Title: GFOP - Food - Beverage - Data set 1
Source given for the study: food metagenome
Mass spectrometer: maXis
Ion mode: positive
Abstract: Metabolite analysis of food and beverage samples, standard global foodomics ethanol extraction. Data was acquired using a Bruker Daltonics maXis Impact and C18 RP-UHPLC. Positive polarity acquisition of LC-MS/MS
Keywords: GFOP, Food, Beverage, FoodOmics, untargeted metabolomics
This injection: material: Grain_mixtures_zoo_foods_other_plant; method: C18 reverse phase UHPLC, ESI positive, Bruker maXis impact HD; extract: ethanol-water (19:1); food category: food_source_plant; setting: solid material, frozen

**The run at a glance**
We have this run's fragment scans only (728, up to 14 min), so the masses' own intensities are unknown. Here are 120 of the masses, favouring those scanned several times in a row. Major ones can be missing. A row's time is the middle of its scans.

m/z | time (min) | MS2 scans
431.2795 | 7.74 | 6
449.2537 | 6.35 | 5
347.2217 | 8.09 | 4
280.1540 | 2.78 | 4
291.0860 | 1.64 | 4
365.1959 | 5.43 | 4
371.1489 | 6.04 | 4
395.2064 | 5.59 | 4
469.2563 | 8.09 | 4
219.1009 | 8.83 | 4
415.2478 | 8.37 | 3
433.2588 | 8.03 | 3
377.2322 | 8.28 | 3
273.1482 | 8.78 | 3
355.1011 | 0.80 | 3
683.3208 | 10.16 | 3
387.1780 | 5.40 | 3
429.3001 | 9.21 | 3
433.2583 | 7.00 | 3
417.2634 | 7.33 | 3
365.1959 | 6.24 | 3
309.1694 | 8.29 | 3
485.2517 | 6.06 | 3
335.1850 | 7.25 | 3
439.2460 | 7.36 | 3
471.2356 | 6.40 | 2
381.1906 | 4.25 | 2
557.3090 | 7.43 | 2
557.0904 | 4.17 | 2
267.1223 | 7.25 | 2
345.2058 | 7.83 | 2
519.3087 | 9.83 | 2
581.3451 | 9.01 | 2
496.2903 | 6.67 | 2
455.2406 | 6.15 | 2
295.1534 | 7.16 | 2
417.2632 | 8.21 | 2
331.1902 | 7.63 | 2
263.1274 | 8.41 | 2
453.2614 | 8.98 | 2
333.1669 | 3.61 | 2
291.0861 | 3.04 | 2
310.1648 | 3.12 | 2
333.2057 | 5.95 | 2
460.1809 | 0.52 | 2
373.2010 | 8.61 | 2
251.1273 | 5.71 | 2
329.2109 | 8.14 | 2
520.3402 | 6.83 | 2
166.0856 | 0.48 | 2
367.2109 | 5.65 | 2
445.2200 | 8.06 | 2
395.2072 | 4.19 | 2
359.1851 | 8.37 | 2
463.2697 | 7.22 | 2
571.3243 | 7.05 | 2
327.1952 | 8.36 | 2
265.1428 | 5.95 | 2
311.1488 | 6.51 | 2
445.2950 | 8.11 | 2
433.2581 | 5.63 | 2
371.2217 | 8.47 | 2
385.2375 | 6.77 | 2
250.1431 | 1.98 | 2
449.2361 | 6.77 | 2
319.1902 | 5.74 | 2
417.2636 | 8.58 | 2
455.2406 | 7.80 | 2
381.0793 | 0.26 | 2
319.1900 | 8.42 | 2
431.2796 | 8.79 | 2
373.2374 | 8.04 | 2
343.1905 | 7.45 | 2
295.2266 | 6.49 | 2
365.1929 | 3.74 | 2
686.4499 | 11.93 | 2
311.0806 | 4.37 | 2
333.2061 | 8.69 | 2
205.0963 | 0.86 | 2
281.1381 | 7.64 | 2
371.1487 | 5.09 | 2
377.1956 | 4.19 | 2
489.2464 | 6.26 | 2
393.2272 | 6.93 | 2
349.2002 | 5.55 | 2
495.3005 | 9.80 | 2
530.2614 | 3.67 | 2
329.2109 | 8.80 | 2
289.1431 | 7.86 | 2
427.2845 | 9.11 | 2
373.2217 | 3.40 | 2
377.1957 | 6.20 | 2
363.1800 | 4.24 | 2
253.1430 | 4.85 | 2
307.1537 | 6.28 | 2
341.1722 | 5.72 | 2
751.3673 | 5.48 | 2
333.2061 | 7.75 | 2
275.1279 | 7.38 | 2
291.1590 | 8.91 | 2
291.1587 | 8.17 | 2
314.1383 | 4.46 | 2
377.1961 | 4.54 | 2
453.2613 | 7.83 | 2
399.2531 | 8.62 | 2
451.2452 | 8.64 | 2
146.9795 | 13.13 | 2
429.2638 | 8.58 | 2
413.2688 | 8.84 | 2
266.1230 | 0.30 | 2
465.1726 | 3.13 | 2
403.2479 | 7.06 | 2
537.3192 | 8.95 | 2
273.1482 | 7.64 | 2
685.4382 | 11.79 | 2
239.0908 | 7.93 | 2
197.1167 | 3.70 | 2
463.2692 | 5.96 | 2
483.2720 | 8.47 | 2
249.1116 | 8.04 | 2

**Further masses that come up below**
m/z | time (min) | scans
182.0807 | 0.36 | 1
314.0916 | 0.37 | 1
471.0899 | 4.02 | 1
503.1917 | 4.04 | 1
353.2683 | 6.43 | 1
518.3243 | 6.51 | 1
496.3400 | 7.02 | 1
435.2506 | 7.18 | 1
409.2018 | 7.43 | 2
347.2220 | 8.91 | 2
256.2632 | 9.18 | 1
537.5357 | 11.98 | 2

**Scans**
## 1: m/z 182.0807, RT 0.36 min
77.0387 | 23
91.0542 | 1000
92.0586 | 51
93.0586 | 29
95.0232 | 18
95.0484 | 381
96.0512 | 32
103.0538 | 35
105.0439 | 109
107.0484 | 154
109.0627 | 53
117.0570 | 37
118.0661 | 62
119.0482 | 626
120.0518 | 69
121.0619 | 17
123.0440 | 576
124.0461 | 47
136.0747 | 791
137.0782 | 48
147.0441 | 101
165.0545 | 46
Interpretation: Losses: CH2O2 (formic acid (or H2O + CO)) to 136.0747. Characteristic ions: 136.0747 tyrosine immonium, 91.0542 benzyl/tropylium. Level 2: Tyrosine | C9H11NO3 | [M+H]+ | NC(Cc1ccc(O)cc1)C(=O)O

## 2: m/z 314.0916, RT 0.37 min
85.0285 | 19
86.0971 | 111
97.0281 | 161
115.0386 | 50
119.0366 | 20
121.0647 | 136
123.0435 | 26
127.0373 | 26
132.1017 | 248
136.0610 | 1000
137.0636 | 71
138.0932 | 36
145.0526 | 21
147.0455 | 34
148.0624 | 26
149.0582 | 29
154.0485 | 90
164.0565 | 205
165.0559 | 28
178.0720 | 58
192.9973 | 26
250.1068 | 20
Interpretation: Tentative: 5'-Deoxy-5'-(methylsulfinyl)adenosine (C11H15N5O4S, [M+H]+), CS(=O)CC1OC(n2cnc3c(N)ncnc32)C(O)C1O, or a close isomer.

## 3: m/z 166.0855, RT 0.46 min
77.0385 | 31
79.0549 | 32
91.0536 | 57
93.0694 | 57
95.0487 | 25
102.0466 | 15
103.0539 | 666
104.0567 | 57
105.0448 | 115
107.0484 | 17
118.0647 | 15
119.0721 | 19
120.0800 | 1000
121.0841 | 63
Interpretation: Neutral losses: CH2O2 (formic acid (or H2O + CO)) to 120.0800, C2H5NO2 (glycine) to 91.0536. Characteristic ions: 120.0800 phenylalanine immonium, 91.0536 benzyl/tropylium. [M+H]+, C9H11NO2, NC(Cc1ccccc1)C(=O)O, Phenylalanine [level 2]

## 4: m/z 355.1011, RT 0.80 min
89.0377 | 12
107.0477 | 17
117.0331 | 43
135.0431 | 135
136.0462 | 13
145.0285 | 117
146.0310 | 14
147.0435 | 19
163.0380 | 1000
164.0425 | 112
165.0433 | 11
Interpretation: Marker ions: 163.0380 caffeoyl acylium. [M+H]+, C16H18O9, O=C(C=Cc1ccc(O)c(O)c1)OC1CC(O)(C(=O)O)CC(O)C1O, Chlorogenic Acid [level 2] The spectrum does not separate it from Cryptochlorogenic acid (O=C(C=Cc1ccc(O)c(O)c1)OC1C(O)CC(O)(C(=O)O)CC1O).

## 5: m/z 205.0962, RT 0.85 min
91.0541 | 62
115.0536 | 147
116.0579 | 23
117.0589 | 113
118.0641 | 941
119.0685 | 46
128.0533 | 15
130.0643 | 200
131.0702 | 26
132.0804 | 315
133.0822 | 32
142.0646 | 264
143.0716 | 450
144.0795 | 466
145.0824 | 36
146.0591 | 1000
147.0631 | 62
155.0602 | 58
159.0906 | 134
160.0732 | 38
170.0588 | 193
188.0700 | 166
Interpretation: Fragments: 146.0591 C9H8NO+, 144.0795 C10H10N+, 142.0646 C10H8N+, 132.0804 C9H10N+, 130.0643 C9H8N+, 118.0641 C8H8N+. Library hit: Tryptophan; C11H12N2O2; [M+H]+; NC(Cc1c[nH]c2ccccc12)C(=O)O.

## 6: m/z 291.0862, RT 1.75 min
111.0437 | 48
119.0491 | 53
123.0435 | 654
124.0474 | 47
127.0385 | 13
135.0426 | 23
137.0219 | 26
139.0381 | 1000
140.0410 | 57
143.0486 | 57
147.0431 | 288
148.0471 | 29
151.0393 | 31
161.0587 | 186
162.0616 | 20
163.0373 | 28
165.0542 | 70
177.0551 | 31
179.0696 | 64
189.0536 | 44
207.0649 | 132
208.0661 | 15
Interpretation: Assigned ions: 161.0587 C10H9O2+, 147.0431 C9H7O2+, 139.0381 C7H7O3+, 123.0435 C7H7O2+. [M+H]+ of epicatechin (C15H14O6); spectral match. Oc1cc(O)c2c(c1)OC(c1ccc(O)c(O)c1)C(O)C2 Could also be 3`,4,4`,5,7-Pentahydroxyflavan (Oc1cc(O)c2c(c1)OC(c1ccc(O)c(O)c1)CC2O).

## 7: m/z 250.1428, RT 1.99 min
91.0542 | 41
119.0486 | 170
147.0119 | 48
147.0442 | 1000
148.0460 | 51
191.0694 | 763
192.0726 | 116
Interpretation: Neutral losses: C3H9N to 191.0694. Fragments: 191.0694 C11H11O3+, 147.0442 C9H7O2+, 119.0486 C8H7O+, 91.0542 C7H7+. [M]+ of C14H20NO3; best candidate, uncertain: 4-Coumaroylcholine, C[N+](C)(C)CCOC(=O)C=Cc1ccc(O)cc1. Estimated probability 0.61.
Ranked candidates for C14H20NO3 [M]+:
  4-Coumaroylcholine, C[N+](C)(C)CCOC(=O)C=Cc1ccc(O)cc1 61%
  none of these 39%

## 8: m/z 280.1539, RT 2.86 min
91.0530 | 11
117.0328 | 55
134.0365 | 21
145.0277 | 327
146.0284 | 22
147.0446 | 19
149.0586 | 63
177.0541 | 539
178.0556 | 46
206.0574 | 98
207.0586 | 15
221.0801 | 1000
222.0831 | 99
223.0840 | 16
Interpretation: Neutral losses: C3H9N to 221.0801. [M]+ of C15H22NO4, probably Feruloylcholine, COc1cc(C=CC(=O)OCC[N+](C)(C)C)ccc1O. Estimated probability 0.77.
Ranked candidates for C15H22NO4 [M]+:
  Feruloylcholine, COc1cc(C=CC(=O)OCC[N+](C)(C)C)ccc1O 77%
  COc1ccc(C=CC(=O)OCC[N+](C)(C)C)cc1O 5%
  none of these 18%

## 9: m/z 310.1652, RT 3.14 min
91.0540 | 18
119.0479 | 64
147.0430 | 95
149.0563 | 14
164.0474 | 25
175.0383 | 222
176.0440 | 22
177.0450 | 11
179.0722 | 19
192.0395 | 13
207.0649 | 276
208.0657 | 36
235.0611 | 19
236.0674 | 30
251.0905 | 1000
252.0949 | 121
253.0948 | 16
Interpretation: Fragments: 251.0905 C13H15O5+, 207.0649 C11H11O4+. [M]+, C16H24NO5, COc1cc(C=CC(=O)OCC[N+](C)(C)C)cc(OC)c1O, Sinapine [level 2]

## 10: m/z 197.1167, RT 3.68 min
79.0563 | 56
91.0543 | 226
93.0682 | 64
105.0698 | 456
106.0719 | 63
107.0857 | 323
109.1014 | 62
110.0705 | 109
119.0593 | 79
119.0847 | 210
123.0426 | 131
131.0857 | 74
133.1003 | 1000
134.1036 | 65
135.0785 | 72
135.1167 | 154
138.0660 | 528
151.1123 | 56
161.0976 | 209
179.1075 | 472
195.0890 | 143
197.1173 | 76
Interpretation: Neutral losses: CH2O2 + H2O to 133.1003. Peaks explained: 133.1003 C10H13+, 105.0698 C8H9+. [M+H]+ of C11H16O3, probably Loliolide, CC1(C)CC(O)CC2(C)OC(=O)C=C12. Estimated probability 0.85.
Ranked candidates for C11H16O3 [M+H]+:
  Loliolide, CC1(C)CC(O)CC2(C)OC(=O)C=C12 85%
  none of these 15%

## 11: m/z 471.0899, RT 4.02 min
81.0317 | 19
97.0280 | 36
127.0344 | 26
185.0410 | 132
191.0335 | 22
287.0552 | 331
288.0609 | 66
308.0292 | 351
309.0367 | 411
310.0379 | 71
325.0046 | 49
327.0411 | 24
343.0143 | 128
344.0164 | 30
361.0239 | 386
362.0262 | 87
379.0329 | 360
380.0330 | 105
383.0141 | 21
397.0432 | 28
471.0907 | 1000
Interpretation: Neutral losses: C6H10O5 to 309.0367. Fragments: 287.0552 C15H11O6+, 191.0335 C10H7O4+, 185.0410 C6H10NaO5+, 97.0280 C5H5O2+, 81.0317 C3H6NaO+. Likely Kaempferol-3-O-glucoside, O=c1c(OC2OC(CO)C(O)C(O)C2O)c(-c2ccc(O)cc2)oc2cc(O)cc(O)c12 or a close isomer (C21H20O11, [M+Na]+). Estimated probability 0.78.
Ranked candidates for C21H20O11 [M+Na]+:
  Kaempferol-3-O-glucoside, O=c1c(OC2OC(CO)C(O)C(O)C2O)c(-c2ccc(O)cc2)oc2cc(O)cc(O)c12 40%
  O=c1cc2oc(-c3ccc(O)c(O)c3)c(OC3OC(CO)C(O)C(O)C3O)cc-2c(O)c1 9%
  O=c1c(OCC2OC(O)C(O)C(O)C2O)c(-c2ccc(O)cc2)oc2cc(O)cc(O)c12 5%
  none of these 46%

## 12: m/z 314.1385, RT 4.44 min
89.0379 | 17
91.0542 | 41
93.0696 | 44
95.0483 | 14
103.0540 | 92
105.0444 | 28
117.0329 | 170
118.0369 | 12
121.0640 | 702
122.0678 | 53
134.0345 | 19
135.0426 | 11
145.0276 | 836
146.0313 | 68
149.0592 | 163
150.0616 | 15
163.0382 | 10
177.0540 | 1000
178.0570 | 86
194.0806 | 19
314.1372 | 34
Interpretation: Assigned product ions: 177.0540 C10H9O3+, 149.0592 C9H9O2+, 145.0276 C9H5O2+, 121.0640 C8H9O+, 117.0329 C8H5O+, 103.0540 C8H7+. [M+H]+ of feruloyltyramine (C18H19NO4); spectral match. COc1cc(C=CC(O)=NCCc2ccc(O)cc2)ccc1O

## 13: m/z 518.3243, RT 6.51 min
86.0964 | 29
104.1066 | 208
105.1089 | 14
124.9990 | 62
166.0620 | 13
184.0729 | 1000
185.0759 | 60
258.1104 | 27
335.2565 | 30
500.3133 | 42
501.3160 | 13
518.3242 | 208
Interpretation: Assigned ions: 184.0729 C5H15NO4P+, 124.9990 C2H6O4P+, 104.1066 C5H14NO+. Level 3: LPC 18:3 | C26H48NO7P | [M+H]+.

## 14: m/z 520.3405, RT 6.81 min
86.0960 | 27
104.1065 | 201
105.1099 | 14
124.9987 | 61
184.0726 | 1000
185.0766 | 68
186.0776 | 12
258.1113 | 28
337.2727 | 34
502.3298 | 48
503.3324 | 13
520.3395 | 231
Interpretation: Fragment formulas: 502.3298 C26H49NO6P+, 184.0726 C5H15NO4P+, 124.9987 C2H6O4P+, 104.1065 C5H14NO+. [M+H]+ of LPC 18:2, C26H50NO7P (rule-based lipid annotation). Double-bond position and branching are not determined.

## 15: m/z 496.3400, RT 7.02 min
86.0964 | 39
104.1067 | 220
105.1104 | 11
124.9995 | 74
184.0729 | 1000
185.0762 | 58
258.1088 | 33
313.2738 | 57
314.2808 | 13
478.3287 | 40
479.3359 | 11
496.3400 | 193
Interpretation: Assigned product ions: 313.2738 C19H37O3+, 184.0729 C5H15NO4P+, 124.9995 C2H6O4P+, 104.1067 C5H14NO+. Level 3: LPC 16:0 | C24H50NO7P | [M+H]+.

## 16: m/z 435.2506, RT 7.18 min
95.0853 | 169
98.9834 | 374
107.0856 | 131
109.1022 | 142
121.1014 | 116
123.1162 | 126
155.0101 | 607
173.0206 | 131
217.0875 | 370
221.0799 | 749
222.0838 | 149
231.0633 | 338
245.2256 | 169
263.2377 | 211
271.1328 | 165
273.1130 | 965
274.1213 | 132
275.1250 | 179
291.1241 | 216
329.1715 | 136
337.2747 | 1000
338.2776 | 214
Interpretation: Neutral losses: H3PO4 to 337.2747. Assigned product ions: 337.2747 C21H37O3+, 221.0799 C12H13O4+, 155.0101 C3H8O5P+. Probably LPA 18:2, C21H39O7P, as [M+H]+. Estimated probability 0.75.

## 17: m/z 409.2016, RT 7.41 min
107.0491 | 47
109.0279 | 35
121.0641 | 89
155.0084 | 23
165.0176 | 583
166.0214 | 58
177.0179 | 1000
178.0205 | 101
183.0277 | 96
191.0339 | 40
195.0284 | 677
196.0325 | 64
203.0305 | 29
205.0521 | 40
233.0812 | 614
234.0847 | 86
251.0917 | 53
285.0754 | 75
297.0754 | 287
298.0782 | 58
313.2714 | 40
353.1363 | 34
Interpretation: Assigned product ions: 233.0812 C13H13O4+, 195.0284 C9H7O5+, 177.0179 C9H5O4+, 165.0176 C8H5O4+. C25H28O5, [M+H]+: 6,8-Diprenylnaringenin or an isomer (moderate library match). c12c(CC=C(C)C)c(O)c(CC=C(C)C)c(O)c1C(=O)CC(c1ccc(O)cc1)O2

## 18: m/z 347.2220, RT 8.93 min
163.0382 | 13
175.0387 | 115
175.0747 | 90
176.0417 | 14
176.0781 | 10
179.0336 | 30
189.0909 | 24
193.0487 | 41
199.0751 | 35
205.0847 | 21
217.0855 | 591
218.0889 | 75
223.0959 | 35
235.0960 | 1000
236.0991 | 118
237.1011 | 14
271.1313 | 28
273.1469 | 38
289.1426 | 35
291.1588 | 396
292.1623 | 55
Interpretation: Neutral losses: C4H8 to 291.1588. Fragments: 235.0960 C13H15O4+, 217.0855 C13H13O3+. Tentatively Deoxyhumulone, CC(C)=CCc1c(O)c(CC=C(C)C)c(O)c(C(=O)CC(C)C)c1O or a related isomer (C21H30O4, [M+H]+). Estimated probability 0.51.
Ranked candidates for C21H30O4 [M+H]+:
  Deoxyhumulone, CC(C)=CCc1c(O)c(CC=C(C)C)c(O)c(C(=O)CC(C)C)c1O 30%
  deoxyadlupulone, CCC(C)C(=O)c1c(O)c(CC=C(C)C)c(O)c(CC=C(C)C)c1O 13%
  none of these 57%

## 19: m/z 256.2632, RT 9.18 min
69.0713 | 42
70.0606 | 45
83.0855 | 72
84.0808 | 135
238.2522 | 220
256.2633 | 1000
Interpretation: Neutral losses: H2O to 238.2522. Fragments: 238.2522 C16H32N+, 84.0808 C5H10N+, 83.0855 C6H11+. Tentatively the lipid SPB 16:1;O (C16H33NO, [M+H]+). Estimated probability 0.54.

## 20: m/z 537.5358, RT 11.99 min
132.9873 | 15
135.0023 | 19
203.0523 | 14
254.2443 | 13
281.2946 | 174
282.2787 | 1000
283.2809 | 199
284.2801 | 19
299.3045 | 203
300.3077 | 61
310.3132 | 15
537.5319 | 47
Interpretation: Peaks explained: 299.3045 C18H39N2O+, 282.2787 C18H36NO+. Tentatively N-[2-(hexadecanoylamino)ethyl]hexadecanamide, CCCCCCCCCCCCCCCC(=O)NCCNC(=O)CCCCCCCCCCCCCCC or a related isomer (C34H68N2O2, [M+H]+). Estimated probability 0.68.

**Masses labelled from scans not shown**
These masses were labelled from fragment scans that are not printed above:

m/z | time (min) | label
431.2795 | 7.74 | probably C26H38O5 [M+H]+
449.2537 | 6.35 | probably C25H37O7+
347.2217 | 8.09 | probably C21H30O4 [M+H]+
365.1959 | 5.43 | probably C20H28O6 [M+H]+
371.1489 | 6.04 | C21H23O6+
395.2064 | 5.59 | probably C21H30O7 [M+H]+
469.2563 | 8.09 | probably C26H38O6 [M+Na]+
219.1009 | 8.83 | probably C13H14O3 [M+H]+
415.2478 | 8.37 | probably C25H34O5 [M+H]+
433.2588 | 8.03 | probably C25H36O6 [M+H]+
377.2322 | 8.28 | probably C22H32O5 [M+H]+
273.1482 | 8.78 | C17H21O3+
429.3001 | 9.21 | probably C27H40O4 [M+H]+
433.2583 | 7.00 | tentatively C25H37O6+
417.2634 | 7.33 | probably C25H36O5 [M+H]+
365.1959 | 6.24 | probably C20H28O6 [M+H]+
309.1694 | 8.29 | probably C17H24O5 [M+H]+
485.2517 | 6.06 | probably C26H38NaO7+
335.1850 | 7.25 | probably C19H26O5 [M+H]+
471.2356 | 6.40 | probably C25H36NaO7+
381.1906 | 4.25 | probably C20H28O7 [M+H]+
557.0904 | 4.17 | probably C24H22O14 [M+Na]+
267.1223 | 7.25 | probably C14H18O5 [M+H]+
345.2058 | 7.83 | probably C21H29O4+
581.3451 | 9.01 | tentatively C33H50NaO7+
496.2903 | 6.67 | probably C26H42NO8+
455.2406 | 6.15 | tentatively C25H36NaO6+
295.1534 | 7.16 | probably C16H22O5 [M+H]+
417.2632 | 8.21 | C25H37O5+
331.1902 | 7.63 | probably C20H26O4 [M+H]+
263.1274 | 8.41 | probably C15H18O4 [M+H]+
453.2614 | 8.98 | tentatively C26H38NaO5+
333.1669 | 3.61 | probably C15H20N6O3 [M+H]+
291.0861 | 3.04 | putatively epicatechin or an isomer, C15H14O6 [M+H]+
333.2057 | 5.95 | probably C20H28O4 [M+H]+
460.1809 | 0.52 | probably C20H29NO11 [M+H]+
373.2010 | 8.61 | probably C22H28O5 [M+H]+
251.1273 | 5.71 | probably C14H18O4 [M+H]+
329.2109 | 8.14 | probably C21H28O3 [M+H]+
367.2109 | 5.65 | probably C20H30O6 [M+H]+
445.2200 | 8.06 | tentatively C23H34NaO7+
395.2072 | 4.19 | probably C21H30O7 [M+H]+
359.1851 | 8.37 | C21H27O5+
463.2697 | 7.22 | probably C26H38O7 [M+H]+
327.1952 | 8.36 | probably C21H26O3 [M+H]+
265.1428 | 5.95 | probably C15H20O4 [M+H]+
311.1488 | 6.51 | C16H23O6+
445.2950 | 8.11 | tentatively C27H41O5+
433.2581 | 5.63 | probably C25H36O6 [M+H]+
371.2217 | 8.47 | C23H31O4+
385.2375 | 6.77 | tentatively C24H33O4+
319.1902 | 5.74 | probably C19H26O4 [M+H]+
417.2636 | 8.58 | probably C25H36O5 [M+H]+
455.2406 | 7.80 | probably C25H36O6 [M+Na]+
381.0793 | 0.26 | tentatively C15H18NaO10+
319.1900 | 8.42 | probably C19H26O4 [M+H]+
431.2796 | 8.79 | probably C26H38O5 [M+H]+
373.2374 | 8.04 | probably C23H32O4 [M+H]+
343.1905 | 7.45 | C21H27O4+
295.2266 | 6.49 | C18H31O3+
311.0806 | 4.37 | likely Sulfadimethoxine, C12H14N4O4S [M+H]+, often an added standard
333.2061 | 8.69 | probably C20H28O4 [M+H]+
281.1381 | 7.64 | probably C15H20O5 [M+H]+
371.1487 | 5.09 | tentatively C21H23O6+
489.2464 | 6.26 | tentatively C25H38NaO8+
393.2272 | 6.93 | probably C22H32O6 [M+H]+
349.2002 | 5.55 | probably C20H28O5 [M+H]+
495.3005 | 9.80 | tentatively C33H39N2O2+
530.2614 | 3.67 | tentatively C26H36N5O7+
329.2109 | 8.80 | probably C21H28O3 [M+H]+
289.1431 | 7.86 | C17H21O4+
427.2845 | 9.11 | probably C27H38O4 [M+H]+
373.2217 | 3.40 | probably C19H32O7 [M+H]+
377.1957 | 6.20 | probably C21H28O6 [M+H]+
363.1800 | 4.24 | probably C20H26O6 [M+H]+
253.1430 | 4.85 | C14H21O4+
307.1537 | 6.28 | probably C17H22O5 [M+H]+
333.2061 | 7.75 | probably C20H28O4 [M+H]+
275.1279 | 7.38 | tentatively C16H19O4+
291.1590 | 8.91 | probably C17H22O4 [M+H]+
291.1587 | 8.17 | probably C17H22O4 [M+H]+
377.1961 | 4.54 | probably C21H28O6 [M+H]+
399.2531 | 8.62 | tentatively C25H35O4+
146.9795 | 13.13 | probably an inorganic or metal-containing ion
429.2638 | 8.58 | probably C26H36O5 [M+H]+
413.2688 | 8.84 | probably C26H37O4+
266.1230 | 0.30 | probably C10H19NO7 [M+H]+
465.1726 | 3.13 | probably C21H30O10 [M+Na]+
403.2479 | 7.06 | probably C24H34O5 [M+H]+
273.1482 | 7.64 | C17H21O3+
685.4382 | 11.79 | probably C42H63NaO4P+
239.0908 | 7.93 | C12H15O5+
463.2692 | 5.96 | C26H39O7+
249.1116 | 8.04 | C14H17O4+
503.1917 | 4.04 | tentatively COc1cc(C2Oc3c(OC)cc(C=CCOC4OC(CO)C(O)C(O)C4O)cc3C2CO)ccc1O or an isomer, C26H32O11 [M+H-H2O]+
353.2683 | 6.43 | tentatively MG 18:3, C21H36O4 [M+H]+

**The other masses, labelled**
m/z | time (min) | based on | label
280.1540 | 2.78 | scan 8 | likely Feruloylcholine, C15H22NO4 [M]+
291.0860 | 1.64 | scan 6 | putatively epicatechin or an isomer, C15H14O6 [M+H]+
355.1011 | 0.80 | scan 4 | putatively Chlorogenic Acid or an isomer, C16H18O9 [M+H]+
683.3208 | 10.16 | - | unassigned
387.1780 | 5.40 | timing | probably [M+Na]+ of the molecule that gives 365.1959 (C20H28O6)
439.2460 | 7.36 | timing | probably [M+Na]+ of the molecule that gives 417.2634 (C25H36O5)
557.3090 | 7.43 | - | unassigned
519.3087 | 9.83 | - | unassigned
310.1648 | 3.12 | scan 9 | putatively Sinapine, C16H24NO5 [M]+
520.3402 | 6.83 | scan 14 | LPC 18:2, C26H50NO7P [M+H]+
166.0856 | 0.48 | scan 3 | putatively Phenylalanine, C9H11NO2 [M+H]+
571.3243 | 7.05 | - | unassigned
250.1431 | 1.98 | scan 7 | tentatively 4-Coumaroylcholine, C14H20NO3 [M]+
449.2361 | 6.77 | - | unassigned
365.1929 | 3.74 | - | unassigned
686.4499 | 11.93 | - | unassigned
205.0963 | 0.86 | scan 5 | putatively Tryptophan, C11H12N2O2 [M+H]+
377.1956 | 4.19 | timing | probably [M+H-H2O]+ of the molecule that gives 395.2072 (C21H30O7)
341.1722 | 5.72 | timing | probably [M+Na]+ of the molecule that gives 319.1902 (C19H26O4)
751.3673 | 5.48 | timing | probably [2M+Na]+ of the molecule that gives 365.1959 (C20H28O6)
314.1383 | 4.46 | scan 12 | putatively feruloyltyramine, C18H19NO4 [M+H]+
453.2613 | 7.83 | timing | probably [M+Na]+ of the molecule that gives 431.2795 (C26H38O5)
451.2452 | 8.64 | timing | probably [M+Na]+ of the molecule that gives 429.2638 (C26H36O5)
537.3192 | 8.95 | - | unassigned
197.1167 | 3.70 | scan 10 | likely Loliolide, C11H16O3 [M+H]+
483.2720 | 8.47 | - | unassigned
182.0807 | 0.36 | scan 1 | putatively Tyrosine, C9H11NO3 [M+H]+
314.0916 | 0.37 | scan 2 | tentatively 5'-Deoxy-5'-(methylsulfinyl)adenosine or an isomer, C11H15N5O4S [M+H]+
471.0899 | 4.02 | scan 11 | likely Kaempferol-3-O-glucoside or an isomer, C21H20O11 [M+Na]+
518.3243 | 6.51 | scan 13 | LPC 18:3, C26H48NO7P [M+H]+
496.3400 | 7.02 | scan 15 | LPC 16:0, C24H50NO7P [M+H]+
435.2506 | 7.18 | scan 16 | likely LPA 18:2, C21H39O7P [M+H]+
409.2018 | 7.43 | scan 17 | tentatively 6,8-Diprenylnaringenin or an isomer, C25H28O5 [M+H]+
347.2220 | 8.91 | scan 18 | tentatively Deoxyhumulone or an isomer, C21H30O4 [M+H]+
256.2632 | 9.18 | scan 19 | tentatively SPB 16:1;O, C16H33NO [M+H]+
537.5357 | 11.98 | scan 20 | tentatively N-[2-(hexadecanoylamino)ethyl]hexadecanamide or an isomer, C34H68N2O2 [M+H]+, usually a lab contaminant

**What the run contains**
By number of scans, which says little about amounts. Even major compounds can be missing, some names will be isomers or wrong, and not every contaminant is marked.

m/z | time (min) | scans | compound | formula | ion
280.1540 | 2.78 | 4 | likely Feruloylcholine | C15H22NO4 | [M]+
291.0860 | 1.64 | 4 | putatively epicatechin or an isomer | C15H14O6 | [M+H]+
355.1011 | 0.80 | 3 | putatively Chlorogenic Acid or an isomer | C16H18O9 | [M+H]+
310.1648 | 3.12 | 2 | putatively Sinapine | C16H24NO5 | [M]+
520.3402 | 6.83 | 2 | LPC 18:2 | C26H50NO7P | [M+H]+
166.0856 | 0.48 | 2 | putatively Phenylalanine | C9H11NO2 | [M+H]+
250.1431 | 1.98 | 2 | tentatively 4-Coumaroylcholine | C14H20NO3 | [M]+
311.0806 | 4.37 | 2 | likely Sulfadimethoxine, often an added standard | C12H14N4O4S | [M+H]+
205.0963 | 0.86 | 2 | putatively Tryptophan | C11H12N2O2 | [M+H]+
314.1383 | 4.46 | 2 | putatively feruloyltyramine | C18H19NO4 | [M+H]+
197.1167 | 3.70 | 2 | likely Loliolide | C11H16O3 | [M+H]+
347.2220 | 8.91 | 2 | tentatively Deoxyhumulone or an isomer | C21H30O4 | [M+H]+
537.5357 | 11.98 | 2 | tentatively N-[2-(hexadecanoylamino)ethyl]hexadecanamide or an isomer, usually a lab contaminant | C34H68N2O2 | [M+H]+
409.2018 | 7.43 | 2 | tentatively 6,8-Diprenylnaringenin or an isomer | C25H28O5 | [M+H]+
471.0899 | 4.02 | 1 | likely Kaempferol-3-O-glucoside or an isomer | C21H20O11 | [M+Na]+
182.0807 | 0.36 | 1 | putatively Tyrosine | C9H11NO3 | [M+H]+
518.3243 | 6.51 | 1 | LPC 18:3 | C26H48NO7P | [M+H]+
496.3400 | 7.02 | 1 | LPC 16:0 | C24H50NO7P | [M+H]+
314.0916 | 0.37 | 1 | tentatively 5'-Deoxy-5'-(methylsulfinyl)adenosine or an isomer | C11H15N5O4S | [M+H]+
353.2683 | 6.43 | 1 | tentatively MG 18:3 | C21H36O4 | [M+H]+
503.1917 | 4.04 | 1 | tentatively COc1cc(C2Oc3c(OC)cc(C=CCOC4OC(CO)C(O)C(O)C4O)cc3C2CO)ccc1O or an isomer | C26H32O11 | [M+H-H2O]+
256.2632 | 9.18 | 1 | tentatively SPB 16:1;O | C16H33NO | [M+H]+
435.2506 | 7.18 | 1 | likely LPA 18:2 | C21H39O7P | [M+H]+